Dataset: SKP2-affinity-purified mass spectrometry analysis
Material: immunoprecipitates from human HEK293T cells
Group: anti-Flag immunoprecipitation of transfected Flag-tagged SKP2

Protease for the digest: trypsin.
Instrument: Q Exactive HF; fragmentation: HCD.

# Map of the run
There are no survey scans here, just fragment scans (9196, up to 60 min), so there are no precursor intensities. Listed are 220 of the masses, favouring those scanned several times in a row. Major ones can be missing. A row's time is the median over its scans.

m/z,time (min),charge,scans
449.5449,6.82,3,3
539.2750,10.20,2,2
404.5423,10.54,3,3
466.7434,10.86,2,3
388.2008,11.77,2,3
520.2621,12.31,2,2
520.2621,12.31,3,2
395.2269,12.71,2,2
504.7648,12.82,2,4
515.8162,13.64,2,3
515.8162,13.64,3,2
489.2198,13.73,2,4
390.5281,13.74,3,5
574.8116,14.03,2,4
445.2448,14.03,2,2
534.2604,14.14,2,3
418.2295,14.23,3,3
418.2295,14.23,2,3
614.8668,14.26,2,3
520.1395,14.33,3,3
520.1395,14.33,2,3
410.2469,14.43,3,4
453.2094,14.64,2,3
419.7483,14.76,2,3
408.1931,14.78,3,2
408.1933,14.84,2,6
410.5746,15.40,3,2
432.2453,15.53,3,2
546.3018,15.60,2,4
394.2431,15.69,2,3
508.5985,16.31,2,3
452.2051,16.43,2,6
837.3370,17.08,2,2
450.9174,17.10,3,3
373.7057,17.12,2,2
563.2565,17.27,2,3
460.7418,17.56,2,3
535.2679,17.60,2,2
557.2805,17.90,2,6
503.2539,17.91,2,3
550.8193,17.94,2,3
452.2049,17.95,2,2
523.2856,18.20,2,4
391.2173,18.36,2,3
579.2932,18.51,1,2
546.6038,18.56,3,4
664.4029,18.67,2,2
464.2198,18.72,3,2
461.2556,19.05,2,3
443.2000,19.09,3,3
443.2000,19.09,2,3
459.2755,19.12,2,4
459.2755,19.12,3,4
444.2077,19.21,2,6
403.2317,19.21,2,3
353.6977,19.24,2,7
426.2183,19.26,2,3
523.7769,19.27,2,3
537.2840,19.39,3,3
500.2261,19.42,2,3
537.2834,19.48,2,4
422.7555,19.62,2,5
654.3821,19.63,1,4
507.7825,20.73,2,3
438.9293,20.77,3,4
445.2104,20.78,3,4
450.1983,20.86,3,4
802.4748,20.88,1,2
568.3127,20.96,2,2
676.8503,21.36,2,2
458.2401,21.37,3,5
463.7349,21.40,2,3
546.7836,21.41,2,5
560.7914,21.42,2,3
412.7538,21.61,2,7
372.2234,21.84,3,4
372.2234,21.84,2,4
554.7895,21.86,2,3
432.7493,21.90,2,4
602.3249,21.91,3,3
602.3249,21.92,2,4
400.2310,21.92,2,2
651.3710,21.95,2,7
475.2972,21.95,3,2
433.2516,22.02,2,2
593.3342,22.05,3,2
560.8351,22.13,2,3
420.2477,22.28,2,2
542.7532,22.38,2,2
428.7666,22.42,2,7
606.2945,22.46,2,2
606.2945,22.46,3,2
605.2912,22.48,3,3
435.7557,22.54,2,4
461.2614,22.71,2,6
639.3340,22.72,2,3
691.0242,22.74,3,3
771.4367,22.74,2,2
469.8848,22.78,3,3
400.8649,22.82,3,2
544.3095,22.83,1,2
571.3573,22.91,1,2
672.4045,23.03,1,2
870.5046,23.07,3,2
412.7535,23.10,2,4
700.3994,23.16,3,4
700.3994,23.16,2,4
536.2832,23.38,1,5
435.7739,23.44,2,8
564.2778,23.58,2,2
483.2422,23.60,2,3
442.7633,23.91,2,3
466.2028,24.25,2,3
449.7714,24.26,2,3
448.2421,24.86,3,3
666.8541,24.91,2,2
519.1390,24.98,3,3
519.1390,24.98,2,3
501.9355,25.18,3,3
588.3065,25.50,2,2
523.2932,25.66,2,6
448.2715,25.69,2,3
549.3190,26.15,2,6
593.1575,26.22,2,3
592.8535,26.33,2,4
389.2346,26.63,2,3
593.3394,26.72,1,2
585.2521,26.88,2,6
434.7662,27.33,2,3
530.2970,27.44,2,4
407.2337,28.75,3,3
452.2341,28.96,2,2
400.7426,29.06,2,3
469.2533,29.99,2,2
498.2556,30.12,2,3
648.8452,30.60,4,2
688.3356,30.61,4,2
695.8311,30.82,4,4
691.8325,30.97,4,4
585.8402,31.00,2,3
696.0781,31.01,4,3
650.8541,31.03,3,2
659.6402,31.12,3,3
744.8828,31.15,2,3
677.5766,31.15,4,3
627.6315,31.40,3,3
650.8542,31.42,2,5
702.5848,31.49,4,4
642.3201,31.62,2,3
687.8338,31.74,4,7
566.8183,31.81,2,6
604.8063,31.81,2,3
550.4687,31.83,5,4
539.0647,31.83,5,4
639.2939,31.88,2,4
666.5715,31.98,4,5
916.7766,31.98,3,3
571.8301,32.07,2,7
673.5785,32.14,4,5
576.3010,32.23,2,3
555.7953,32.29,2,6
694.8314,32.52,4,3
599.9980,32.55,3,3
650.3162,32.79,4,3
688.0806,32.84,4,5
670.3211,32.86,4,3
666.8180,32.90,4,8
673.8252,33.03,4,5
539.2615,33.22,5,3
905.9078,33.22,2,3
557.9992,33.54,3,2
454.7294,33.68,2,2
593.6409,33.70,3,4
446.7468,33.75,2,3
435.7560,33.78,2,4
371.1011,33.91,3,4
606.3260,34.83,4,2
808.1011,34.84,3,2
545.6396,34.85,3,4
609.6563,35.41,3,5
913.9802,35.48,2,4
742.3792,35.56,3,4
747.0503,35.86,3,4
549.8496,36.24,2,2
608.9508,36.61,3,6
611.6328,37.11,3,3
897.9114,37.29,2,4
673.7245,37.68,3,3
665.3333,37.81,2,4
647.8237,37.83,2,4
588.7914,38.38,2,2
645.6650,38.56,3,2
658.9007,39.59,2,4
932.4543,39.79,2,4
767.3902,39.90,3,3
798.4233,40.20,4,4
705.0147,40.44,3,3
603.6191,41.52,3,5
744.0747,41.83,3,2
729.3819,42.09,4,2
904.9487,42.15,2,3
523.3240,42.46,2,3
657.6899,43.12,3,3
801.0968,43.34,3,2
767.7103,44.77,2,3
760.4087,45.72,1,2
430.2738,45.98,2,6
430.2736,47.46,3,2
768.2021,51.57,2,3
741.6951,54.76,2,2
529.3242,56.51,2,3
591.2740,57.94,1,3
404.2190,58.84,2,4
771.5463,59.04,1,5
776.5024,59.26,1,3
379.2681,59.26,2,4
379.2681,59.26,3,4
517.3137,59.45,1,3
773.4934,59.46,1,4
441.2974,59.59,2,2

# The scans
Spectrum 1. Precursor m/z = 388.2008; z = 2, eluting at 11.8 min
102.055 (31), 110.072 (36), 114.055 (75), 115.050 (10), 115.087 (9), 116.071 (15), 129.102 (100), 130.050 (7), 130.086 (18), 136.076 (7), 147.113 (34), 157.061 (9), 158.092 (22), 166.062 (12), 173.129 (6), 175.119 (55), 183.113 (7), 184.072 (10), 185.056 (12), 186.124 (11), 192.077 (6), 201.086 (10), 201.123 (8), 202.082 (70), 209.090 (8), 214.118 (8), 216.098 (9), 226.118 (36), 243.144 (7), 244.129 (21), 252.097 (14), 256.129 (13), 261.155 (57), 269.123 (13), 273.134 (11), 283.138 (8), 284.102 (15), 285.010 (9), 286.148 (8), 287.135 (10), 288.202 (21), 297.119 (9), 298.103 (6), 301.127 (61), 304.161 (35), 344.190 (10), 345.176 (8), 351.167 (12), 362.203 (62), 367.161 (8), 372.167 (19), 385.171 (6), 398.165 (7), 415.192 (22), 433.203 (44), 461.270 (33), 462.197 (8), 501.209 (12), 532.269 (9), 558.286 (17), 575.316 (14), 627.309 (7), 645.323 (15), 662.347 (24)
Matches:
#1 (+42.01)-ASNVTNK (confidence 0.99)
Source protein: Heterogeneous nuclear ribonucleoproteins C1/C2 (HNRNPC, P07910) (or a close relative)
Matched peaks: 129.102 y1-H2O, 114.055 b1, 362.203 y3, 261.155 y2, 147.113 y1, 461.270 y4, 662.347 y6, 244.129 y2-NH3, 130.086 y1-NH3, 558.286 y5-NH3, 645.323 y6-NH3, 575.316 y5, 201.086 b2, 344.190 y3-H2O, 287.135 a3, 297.119 b3-H2O, 345.176 y3-NH3, 243.144 y2-H2O, 298.103 b3-NH3

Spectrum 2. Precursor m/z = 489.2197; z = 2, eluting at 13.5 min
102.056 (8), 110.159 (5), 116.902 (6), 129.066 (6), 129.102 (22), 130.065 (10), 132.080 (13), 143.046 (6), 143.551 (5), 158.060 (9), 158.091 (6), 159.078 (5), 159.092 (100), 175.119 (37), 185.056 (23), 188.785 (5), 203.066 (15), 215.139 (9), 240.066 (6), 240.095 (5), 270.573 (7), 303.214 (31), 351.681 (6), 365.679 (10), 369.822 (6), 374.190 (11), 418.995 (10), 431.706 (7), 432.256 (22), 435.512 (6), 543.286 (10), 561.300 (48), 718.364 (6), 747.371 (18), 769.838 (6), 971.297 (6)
Matches:
#1 DDWEEKR (confidence 0.99)
Source protein: Matrin-3 (MATR3, P43243)
Matched peaks: 159.092 immonium W, 561.300 y4, 175.119 y1, 303.214 y2, 432.256 y3, 747.371 y5, 203.066 a2, 374.190 y5^2, 365.679 y5-NH3^2, 543.286 y4-H2O, 102.056 immonium E, 431.706 y6^2, 158.091 y1-NH3

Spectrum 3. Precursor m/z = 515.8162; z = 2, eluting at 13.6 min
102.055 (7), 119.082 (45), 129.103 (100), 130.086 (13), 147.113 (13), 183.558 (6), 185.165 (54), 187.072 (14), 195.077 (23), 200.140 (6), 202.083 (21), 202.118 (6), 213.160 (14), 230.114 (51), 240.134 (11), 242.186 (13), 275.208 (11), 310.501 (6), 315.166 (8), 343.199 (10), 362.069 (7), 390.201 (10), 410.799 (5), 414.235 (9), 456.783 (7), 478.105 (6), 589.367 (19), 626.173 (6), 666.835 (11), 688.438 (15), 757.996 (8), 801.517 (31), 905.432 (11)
Matches:
#1 TQLVSNLKK (confidence 0.99)
Source protein: Aspartate aminotransferase, mitochondrial (GOT2, P00505)
Matched peaks: 129.103 y1-H2O, 230.114 b2, 801.517 y7, 589.367 y5, 688.438 y6, 130.086 y1-NH3, 147.113 y1, 275.208 y2, 343.199 b3, 414.235 internal-LVSN, 315.166 internal-SNL, 456.783 y8-NH3^2, 202.118 a2

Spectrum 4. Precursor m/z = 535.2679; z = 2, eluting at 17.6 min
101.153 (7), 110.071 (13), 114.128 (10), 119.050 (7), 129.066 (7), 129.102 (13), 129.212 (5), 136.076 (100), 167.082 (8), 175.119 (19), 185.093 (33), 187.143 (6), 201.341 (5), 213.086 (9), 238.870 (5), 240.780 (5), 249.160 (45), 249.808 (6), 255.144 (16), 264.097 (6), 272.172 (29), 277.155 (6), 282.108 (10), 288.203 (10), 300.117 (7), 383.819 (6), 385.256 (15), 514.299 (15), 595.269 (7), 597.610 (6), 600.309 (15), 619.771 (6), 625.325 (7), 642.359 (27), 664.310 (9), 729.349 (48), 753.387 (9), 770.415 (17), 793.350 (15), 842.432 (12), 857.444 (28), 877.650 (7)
Matches:
#1 DPSQQELPR (confidence 0.99)
Source protein: Fatty acid synthase (FASN, P49327)
Matched peaks: 185.093 a2, 272.172 y2, 857.444 y7, 642.359 y5, 175.119 y1, 770.415 y6, 255.144 y2-NH3, 385.256 y3, 514.299 y4, 282.108 b3-H2O, 213.086 b2, 753.387 y6-NH3, 625.325 y5-NH3, 300.117 b3

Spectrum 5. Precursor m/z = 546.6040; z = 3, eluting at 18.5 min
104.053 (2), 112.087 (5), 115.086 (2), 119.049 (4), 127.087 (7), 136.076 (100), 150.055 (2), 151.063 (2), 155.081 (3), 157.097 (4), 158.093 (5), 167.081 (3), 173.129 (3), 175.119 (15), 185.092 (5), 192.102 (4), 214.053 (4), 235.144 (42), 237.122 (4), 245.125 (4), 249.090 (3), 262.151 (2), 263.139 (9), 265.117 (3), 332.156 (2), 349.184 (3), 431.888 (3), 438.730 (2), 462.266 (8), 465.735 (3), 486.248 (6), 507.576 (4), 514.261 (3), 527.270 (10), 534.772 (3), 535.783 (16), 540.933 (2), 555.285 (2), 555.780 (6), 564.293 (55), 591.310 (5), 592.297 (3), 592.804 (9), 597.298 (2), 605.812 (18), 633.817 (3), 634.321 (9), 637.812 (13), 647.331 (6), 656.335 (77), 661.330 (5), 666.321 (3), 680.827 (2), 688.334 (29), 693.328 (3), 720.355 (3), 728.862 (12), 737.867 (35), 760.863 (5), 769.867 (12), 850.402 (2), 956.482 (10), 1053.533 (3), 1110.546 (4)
Matches:
#1 VYTM(+15.99)GPPREELSSR (confidence 0.99)
Matched peaks: 136.076 immonium Y, 656.335 y12-CH4SO^2, 564.293 y10^2, 235.144 a2, 737.867 y13-CH4SO^2, 688.334 y12^2, 605.812 y11-CH4SO^2, 535.783 y9^2, 175.119 y1, 637.812 y11^2, 769.867 y13^2, 527.270 y9-NH3^2, 956.482 y8-NH3, 263.139 b2, 462.266 y4, 127.087 internal-GP-CO, 555.780 y10-NH3^2, 760.863 y13-H2O^2, 158.093 y1-NH3, 112.087 immonium R-NH3, 591.310 y5, 245.125 b2-H2O, 237.122 internal-YT-CO, 1110.546 y10-NH3, 720.355 y6, 349.184 y3, 265.117 internal-YT, 249.090 internal-TM(+15.99), 155.081 internal-GP, 1053.533 y9-NH3, 540.933 parent-NH3^3, 332.156 y3-NH3, 555.285 y10-H2O^2, 262.151 y2, 104.053 immonium M, 438.730 y7^2

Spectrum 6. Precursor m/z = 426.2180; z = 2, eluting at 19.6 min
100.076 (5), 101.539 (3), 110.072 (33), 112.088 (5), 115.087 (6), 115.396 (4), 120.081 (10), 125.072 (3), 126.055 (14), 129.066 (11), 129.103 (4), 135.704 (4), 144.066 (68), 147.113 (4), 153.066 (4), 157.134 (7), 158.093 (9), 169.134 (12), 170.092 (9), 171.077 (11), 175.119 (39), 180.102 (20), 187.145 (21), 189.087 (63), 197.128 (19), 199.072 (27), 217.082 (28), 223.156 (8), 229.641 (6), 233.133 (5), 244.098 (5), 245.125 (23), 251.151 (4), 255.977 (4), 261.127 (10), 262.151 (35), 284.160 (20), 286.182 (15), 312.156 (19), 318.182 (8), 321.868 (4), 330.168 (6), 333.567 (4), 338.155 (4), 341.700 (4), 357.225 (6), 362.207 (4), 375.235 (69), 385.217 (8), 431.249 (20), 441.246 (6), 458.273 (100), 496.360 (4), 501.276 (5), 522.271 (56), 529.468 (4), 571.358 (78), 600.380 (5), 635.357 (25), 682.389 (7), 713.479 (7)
Matches:
#1 DTLM(+15.99)ISR (confidence 0.99)
Matched peaks: 458.273 y4-CH4SO, 571.358 y5-CH4SO, 375.235 y3, 189.087 a2, 522.271 y4, 175.119 y1, 262.151 y2, 217.082 b2, 199.072 b2-H2O, 635.357 y5, 245.125 y2-NH3, 312.156 b3-H2O, 286.182 y5-CH4SO^2, 158.093 y1-NH3, 318.182 y5^2, 330.168 b3, 357.225 y3-H2O, 112.088 immonium R-NH3

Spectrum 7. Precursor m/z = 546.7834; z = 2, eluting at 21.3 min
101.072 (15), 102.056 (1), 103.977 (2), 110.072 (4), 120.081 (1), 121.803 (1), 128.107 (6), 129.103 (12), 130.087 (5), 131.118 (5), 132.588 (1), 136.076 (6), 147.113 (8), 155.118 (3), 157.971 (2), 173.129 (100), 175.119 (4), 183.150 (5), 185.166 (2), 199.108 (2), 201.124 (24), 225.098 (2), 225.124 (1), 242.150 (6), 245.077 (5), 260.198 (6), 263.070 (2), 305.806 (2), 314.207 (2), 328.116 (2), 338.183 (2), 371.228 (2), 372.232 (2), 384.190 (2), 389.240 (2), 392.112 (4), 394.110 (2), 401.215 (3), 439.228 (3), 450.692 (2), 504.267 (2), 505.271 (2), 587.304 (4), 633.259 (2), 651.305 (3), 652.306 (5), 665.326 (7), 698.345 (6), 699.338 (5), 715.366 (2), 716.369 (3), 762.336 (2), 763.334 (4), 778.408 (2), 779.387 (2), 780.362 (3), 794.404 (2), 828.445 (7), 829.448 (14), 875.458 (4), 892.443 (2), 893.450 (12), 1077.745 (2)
Matches:
#1 TVLQM(+15.99)DELK (confidence 0.99)
Source protein: Exosome RNA helicase MTR4 (MTREX, P42285)
Matched peaks: 173.129 a2, 201.124 b2, 101.072 immonium Q, 129.103 y1-H2O, 147.113 y1, 828.445 y7-CH4SO, 242.150 internal-LQ, 260.198 y2, 245.077 internal-DE, 130.087 y1-NH3, 392.112 internal-M(+15.99)DE, 587.304 y5-CH4SO, 651.305 y5, 892.443 y7, 715.366 y6-CH4SO, 314.207 b3, 371.228 y3-H2O, 762.336 y6-NH3, 389.240 y3, 504.267 y4, 263.070 internal-M(+15.99)D, 102.056 immonium E

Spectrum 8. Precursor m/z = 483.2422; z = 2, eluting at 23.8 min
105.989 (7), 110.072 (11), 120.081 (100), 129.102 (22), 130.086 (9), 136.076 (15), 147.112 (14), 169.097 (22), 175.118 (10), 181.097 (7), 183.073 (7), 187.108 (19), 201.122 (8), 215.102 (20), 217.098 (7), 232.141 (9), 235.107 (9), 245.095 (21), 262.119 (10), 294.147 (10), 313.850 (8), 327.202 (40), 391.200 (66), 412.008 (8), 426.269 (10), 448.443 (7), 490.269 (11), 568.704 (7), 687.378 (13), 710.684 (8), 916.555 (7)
Matches:
#1 VDFNVPM(+15.99)K (confidence 0.99)
Source protein: Phosphoglycerate kinase 1 (PGK1, P00558) (or a close relative)
Matched peaks: 120.081 immonium F, 391.200 y3, 327.202 y3-CH4SO, 129.102 y1-H2O, 245.095 internal-PM(+15.99), 215.102 b2, 187.108 a2, 147.112 y1, 687.378 y6-CH4SO, 490.269 y4, 262.119 internal-FN, 426.269 y4-CH4SO, 294.147 y2, 130.086 y1-NH3, 217.098 internal-PM(+15.99)-CO

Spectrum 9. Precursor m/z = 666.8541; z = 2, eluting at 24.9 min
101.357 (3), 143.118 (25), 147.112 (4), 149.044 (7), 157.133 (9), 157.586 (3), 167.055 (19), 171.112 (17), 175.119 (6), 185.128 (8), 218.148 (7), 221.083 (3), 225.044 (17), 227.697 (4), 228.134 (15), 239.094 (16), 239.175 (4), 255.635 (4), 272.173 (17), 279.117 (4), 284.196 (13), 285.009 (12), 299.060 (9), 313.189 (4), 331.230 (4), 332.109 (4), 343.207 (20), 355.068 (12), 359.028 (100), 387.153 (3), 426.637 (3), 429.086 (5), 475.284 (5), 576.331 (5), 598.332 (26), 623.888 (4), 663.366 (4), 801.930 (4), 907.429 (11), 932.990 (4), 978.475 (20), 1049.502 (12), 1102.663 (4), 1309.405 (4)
Matches:
#1 GILAADESTGSIAK (confidence 0.99)
Source protein: Fructose-bisphosphate aldolase A (ALDOA, P04075)
Matched peaks: 143.118 a2, 978.475 y10, 171.112 b2, 284.196 b3, 1049.502 y11, 907.429 y9, 218.148 y2, 475.284 y5, 576.331 y6, 331.230 y3, 663.366 y7, 147.112 y1, 332.109 internal-DES

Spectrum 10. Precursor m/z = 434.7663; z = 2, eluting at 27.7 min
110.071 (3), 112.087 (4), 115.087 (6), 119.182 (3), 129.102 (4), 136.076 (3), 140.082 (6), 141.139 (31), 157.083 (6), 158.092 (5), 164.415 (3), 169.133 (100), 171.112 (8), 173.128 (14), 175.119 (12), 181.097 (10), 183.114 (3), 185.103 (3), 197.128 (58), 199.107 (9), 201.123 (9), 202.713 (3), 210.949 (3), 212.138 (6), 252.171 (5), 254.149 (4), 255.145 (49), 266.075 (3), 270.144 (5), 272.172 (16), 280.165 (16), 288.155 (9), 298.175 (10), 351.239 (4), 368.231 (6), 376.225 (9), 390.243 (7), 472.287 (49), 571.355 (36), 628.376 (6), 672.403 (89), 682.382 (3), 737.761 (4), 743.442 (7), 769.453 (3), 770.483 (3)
Matches:
#1 LSPVISPR (confidence 0.95)
Source protein: Isoform 5 of 3',5'-cyclic-AMP phosphodiesterase 4D (PDE4D, Q08499-6) (or a close relative)
Matched peaks: 472.287 y4, 255.145 y2-NH3, 571.355 y5, 272.172 y2, 280.165 b3-H2O, 173.128 a2, 175.119 y1, 298.175 b3, 201.123 b2, 158.092 y1-NH3, 112.087 immonium R-NH3, 183.114 b2-H2O

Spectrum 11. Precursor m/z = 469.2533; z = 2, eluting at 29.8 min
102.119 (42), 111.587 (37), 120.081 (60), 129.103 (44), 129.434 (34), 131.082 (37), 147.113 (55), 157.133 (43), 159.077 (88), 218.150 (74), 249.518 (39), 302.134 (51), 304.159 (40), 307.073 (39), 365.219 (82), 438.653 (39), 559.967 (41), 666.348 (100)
Matches:
#1 TGISDVFAK (confidence 0.99)
Source protein: Nucleolin (NCL, P19338)
Matched peaks: 666.348 y6, 159.077 b2, 365.219 y3, 218.150 y2, 120.081 immonium F, 147.113 y1, 302.134 internal-SDV, 129.103 y1-H2O, 131.082 a2

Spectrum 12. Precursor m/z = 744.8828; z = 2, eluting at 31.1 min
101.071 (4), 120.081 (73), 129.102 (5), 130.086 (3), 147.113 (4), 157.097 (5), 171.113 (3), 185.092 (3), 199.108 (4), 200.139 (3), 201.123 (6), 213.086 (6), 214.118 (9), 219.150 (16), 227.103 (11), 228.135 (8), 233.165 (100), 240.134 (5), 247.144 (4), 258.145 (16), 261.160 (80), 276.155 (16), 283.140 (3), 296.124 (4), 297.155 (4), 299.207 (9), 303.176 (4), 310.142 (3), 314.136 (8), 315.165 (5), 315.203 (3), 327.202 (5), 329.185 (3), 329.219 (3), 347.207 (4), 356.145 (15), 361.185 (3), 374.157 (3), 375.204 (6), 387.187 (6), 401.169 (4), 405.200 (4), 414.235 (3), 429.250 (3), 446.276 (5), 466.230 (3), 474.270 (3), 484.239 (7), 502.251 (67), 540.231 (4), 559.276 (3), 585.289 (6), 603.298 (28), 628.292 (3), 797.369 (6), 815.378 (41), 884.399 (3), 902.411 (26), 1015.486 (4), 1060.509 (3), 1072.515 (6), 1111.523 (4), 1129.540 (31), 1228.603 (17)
Matches:
#1 IFVGGLSPDTPEEK (confidence 0.99)
Source protein: Heterogeneous nuclear ribonucleoprotein D0 (HNRNPD, Q14103)
Matched peaks: 233.165 a2, 261.160 b2, 120.081 immonium F, 502.251 y4, 815.378 y7, 1129.540 y11, 603.298 y5, 902.411 y8, 1228.603 y12, 258.145 y2-H2O, 276.155 y2, 219.150 internal-FV-CO, 356.145 internal-PEE, 227.103 internal-PE, 214.118 internal-VGG, 314.136 internal-PDT, 228.135 internal-GGL, 484.239 y4-H2O, 1072.515 y10, 797.369 y7-H2O, 201.123 internal-LS, 213.086 internal-PD, 585.289 y5-H2O, 387.187 y3-H2O, 157.097 internal-VG, 129.102 y1-H2O, 315.165 internal-GGLS, 327.202 internal-VGGL, 446.276 a5, 199.108 internal-TP, 540.231 internal-PDTPE, 405.200 y3, 1111.523 y11-H2O, 247.144 internal-FV, 1015.486 y9, 296.124 internal-PDT-H2O, 147.113 y1, 401.169 internal-SPDT, 474.270 b5, 884.399 y8-H2O, 171.113 internal-GL, 361.185 internal-FVGG, 130.086 y1-NH3, 185.092 internal-SP

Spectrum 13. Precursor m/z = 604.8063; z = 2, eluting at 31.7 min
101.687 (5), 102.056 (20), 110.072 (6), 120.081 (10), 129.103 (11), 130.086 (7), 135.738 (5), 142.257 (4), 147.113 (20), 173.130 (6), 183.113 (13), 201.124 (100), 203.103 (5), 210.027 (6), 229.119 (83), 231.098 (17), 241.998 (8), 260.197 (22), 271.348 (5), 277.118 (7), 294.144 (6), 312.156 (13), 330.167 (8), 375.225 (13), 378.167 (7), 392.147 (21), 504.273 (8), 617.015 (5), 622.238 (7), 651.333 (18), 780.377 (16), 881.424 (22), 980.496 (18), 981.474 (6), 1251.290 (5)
Matches:
#1 VEVTEFEDIK (confidence 0.99)
Source protein: Protein SET (SET, Q01105) (or a close relative)
Matched peaks: 201.124 a2, 229.119 b2, 260.197 y2, 881.424 y7, 392.147 internal-FED, 102.056 immonium E, 147.113 y1, 980.496 y8, 651.333 y5, 231.098 internal-TE, 780.377 y6, 312.156 internal-EVT-H2O, 375.225 y3, 129.103 y1-H2O, 120.081 immonium F, 330.167 internal-EVT, 504.273 y4, 130.086 y1-NH3, 277.118 internal-EF, 378.167 internal-TEF, 203.103 internal-TE-CO

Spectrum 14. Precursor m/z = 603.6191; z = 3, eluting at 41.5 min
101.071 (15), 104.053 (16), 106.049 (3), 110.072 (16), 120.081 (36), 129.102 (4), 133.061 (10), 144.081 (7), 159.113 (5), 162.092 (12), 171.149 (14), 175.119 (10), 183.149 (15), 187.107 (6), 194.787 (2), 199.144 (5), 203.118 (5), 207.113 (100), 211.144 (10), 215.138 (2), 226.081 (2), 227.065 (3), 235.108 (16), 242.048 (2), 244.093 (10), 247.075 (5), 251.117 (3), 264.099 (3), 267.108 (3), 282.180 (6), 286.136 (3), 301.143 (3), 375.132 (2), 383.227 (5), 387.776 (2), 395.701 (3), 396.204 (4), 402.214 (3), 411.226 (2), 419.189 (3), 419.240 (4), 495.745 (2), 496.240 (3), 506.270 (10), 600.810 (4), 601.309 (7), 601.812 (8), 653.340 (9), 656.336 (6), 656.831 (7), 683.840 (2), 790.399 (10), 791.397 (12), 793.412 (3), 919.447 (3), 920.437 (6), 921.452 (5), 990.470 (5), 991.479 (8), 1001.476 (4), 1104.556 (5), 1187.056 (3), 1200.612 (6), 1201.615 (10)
Matches:
#1 SFMDQPLAEHFSPFR (confidence 0.99)
Source protein: S-phase kinase-associated protein 2 (SKP2, Q13309)
Matched peaks: 207.113 a2, 120.081 immonium F, 235.108 b2, 110.072 immonium H, 104.053 immonium M, 101.071 immonium Q, 183.149 internal-PL-CO, 244.093 internal-DQ, 790.399 y6, 211.144 internal-PL, 506.270 y4, 175.119 y1, 653.340 y5, 282.180 internal-PLA, 656.336 y11-NH3^2, 1200.612 y10, 990.470 y8, 247.075 internal-MD, 600.810 y10^2, 419.240 y3, 395.701 y6^2, 402.214 y3-NH3, 919.447 y7, 267.108 internal-EH, 495.745 y8^2, 375.132 internal-MDQ, 411.226 internal-PLAE

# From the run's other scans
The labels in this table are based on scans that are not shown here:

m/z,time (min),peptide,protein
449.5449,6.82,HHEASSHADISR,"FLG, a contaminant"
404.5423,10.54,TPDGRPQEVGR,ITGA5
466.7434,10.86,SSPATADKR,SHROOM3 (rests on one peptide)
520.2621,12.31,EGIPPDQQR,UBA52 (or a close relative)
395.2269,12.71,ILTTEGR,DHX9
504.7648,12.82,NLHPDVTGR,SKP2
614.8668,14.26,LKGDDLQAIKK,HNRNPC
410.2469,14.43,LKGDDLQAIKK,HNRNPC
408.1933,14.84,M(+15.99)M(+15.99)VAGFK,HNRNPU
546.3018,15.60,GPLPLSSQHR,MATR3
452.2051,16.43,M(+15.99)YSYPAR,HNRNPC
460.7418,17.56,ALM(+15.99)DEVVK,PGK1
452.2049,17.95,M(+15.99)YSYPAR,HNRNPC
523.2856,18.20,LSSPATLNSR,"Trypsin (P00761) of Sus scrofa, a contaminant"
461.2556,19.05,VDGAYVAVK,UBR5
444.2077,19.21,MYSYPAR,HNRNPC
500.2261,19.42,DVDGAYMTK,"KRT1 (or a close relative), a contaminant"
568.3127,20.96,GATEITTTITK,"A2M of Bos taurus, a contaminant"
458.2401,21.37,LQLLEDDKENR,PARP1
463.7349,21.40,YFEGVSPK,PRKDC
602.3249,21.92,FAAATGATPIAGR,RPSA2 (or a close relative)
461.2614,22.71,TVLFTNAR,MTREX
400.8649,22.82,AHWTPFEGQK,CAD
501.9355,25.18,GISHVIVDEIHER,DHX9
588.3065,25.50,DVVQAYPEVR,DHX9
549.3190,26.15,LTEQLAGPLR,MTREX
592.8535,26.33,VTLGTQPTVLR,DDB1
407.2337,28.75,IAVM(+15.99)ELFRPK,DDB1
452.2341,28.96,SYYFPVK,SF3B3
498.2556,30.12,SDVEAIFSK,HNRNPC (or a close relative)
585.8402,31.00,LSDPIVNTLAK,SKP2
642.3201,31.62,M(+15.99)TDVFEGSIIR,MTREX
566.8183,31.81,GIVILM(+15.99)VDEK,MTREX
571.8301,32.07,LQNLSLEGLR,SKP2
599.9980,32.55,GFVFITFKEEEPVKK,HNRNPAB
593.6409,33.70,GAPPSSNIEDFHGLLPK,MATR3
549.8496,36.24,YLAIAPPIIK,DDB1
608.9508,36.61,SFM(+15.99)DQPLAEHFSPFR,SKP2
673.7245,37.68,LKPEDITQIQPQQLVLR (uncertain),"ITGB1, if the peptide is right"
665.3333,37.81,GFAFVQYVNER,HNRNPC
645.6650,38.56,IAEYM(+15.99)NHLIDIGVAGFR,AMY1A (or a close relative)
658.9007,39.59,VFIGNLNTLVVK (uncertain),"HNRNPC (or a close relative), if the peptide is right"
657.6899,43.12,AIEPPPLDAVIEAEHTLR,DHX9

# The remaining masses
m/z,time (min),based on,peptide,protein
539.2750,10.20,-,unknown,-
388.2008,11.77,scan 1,(+42.01)-ASNVTNK,HNRNPC (or a close relative)
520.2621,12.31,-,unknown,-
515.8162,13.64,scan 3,TQLVSNLKK,GOT2
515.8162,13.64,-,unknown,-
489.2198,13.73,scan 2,DDWEEKR,MATR3
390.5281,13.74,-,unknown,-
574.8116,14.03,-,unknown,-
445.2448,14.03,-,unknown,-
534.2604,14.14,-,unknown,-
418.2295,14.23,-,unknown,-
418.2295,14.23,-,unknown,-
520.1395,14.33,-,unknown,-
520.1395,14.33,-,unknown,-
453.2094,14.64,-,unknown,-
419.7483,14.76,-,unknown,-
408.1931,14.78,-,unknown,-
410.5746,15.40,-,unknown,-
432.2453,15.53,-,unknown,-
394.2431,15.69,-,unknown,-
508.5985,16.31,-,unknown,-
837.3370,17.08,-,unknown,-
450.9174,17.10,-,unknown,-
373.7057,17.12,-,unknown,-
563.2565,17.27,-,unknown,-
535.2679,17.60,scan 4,DPSQQELPR,FASN
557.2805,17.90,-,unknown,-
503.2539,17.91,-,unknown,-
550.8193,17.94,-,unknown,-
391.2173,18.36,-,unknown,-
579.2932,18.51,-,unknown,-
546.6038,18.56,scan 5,VYTM(+15.99)GPPREELSSR,-
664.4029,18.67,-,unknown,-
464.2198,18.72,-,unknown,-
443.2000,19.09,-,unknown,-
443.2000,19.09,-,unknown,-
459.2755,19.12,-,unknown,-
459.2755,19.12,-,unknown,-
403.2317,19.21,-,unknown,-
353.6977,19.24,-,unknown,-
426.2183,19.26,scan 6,DTLM(+15.99)ISR,-
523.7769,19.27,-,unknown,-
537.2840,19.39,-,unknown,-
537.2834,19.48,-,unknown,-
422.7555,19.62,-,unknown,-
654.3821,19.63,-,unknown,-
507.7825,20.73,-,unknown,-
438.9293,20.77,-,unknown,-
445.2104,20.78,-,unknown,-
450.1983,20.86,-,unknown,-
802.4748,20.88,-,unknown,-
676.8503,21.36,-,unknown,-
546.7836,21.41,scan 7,TVLQM(+15.99)DELK,MTREX
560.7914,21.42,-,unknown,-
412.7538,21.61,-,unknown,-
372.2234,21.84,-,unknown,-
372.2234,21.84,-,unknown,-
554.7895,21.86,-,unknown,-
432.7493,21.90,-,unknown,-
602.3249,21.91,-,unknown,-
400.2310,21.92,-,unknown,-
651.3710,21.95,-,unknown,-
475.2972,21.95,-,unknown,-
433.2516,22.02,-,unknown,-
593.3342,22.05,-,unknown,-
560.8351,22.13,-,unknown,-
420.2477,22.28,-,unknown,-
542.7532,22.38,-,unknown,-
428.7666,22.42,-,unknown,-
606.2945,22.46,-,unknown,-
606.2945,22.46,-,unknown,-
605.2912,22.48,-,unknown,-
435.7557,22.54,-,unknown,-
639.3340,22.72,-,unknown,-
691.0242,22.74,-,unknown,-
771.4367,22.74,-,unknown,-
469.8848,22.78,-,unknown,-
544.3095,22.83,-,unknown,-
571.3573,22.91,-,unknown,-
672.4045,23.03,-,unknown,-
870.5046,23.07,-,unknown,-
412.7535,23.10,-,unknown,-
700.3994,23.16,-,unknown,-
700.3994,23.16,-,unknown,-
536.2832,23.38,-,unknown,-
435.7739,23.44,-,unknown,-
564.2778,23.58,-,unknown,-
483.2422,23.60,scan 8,VDFNVPM(+15.99)K,PGK1 (or a close relative)
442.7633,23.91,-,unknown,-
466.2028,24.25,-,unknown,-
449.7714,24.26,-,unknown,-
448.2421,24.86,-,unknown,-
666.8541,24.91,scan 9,GILAADESTGSIAK,ALDOA
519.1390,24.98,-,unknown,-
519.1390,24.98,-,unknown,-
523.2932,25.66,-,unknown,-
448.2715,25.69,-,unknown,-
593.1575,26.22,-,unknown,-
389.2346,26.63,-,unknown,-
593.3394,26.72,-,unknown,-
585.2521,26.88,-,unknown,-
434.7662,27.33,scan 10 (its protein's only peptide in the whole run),LSPVISPR,PDE4D (or a close relative) (rests on one peptide)
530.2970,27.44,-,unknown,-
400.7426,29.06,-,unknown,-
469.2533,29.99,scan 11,TGISDVFAK,NCL
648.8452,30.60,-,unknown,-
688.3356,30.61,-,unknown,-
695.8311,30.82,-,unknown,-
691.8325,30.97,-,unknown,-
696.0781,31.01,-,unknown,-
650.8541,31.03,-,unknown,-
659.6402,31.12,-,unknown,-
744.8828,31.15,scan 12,IFVGGLSPDTPEEK,HNRNPD
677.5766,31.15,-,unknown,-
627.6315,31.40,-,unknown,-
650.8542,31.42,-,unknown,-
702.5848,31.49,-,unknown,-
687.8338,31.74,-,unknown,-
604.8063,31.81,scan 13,VEVTEFEDIK,SET (or a close relative)
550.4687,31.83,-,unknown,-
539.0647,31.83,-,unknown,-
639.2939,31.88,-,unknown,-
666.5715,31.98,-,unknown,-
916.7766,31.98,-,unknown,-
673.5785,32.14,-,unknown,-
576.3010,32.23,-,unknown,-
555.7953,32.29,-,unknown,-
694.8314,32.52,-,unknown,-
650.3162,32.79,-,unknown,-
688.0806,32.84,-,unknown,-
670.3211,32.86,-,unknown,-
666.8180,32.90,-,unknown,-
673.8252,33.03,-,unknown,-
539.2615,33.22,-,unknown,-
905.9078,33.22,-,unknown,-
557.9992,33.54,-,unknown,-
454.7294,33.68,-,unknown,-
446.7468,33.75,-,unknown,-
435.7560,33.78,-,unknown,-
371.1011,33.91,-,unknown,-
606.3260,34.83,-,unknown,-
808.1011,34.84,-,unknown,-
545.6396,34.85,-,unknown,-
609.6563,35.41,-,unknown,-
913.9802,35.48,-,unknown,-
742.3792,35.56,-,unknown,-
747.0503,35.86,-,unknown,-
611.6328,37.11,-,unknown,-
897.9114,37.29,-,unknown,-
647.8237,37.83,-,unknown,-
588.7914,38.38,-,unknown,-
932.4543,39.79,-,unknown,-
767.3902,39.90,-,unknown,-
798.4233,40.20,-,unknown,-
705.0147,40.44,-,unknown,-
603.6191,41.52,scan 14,SFMDQPLAEHFSPFR,SKP2
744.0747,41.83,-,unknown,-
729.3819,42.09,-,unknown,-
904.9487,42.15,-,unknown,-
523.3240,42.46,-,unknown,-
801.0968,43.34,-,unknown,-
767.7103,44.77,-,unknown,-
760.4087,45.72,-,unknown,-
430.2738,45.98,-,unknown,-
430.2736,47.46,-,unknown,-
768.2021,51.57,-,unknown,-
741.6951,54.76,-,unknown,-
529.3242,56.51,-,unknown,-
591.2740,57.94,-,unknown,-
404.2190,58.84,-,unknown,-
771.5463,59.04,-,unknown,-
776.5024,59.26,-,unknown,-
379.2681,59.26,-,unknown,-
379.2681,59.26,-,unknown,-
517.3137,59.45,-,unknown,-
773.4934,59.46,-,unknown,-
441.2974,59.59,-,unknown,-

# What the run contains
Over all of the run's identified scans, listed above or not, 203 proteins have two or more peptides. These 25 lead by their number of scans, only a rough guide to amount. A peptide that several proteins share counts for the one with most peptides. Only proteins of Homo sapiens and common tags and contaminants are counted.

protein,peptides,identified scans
"Heterogeneous nuclear ribonucleoproteins C1/C2 (HNRNPC, P07910)",17,63
"Exosome RNA helicase MTR4 (MTREX, P42285)",31,58
"ATP-dependent RNA helicase A (DHX9, Q08211)",36,55
"Matrin-3 (MATR3, P43243)",27,51
"Multifunctional protein CAD (CAD, P27708)",36,46
"DNA damage-binding protein 1 (DDB1, Q16531)",28,42
"S-phase kinase-associated protein 2 (SKP2, Q13309)",13,42
"Pre-mRNA-processing-splicing factor 8 (PRPF8, Q6P2Q9)",38,40
"Trypsin (P00761, Sus scrofa), a common contaminant",2,39
"Heterogeneous nuclear ribonucleoprotein U (HNRNPU, Q00839)",21,36
"Fatty acid synthase (FASN, P49327)",33,34
"DNA-dependent protein kinase catalytic subunit (PRKDC, P78527)",32,33
"Keratin, type II cytoskeletal 1 (KRT1, P04264), a common contaminant",22,32
"U5 small nuclear ribonucleoprotein 200 kDa helicase (SNRNP200, O75643)",26,31
"Ubiquitin-ribosomal protein eL40 fusion protein (UBA52, P62987) (or a close relative)",5,28
"Poly [ADP-ribose] polymerase 1 (PARP1, P09874)",19,27
"Filamin-A (FLNA, P21333)",24,24
"Prostaglandin F2 receptor negative regulator (PTGFRN, Q9P2B2)",21,24
"116 kDa U5 small nuclear ribonucleoprotein component (EFTUD2, Q15029)",16,23
"Fructose-bisphosphate aldolase A (ALDOA, P04075)",14,22
"Structural maintenance of chromosomes protein 3 (SMC3, Q9UQE7)",20,21
"Splicing factor 3B subunit 3 (SF3B3, Q15393)",16,21
"COP9 signalosome complex subunit 4 (COPS4, Q9BT78)",15,21
"Desmoplakin (DSP, P15924)",20,20
"Stalled ribosome sensor GCN1 (GCN1, Q92616)",20,20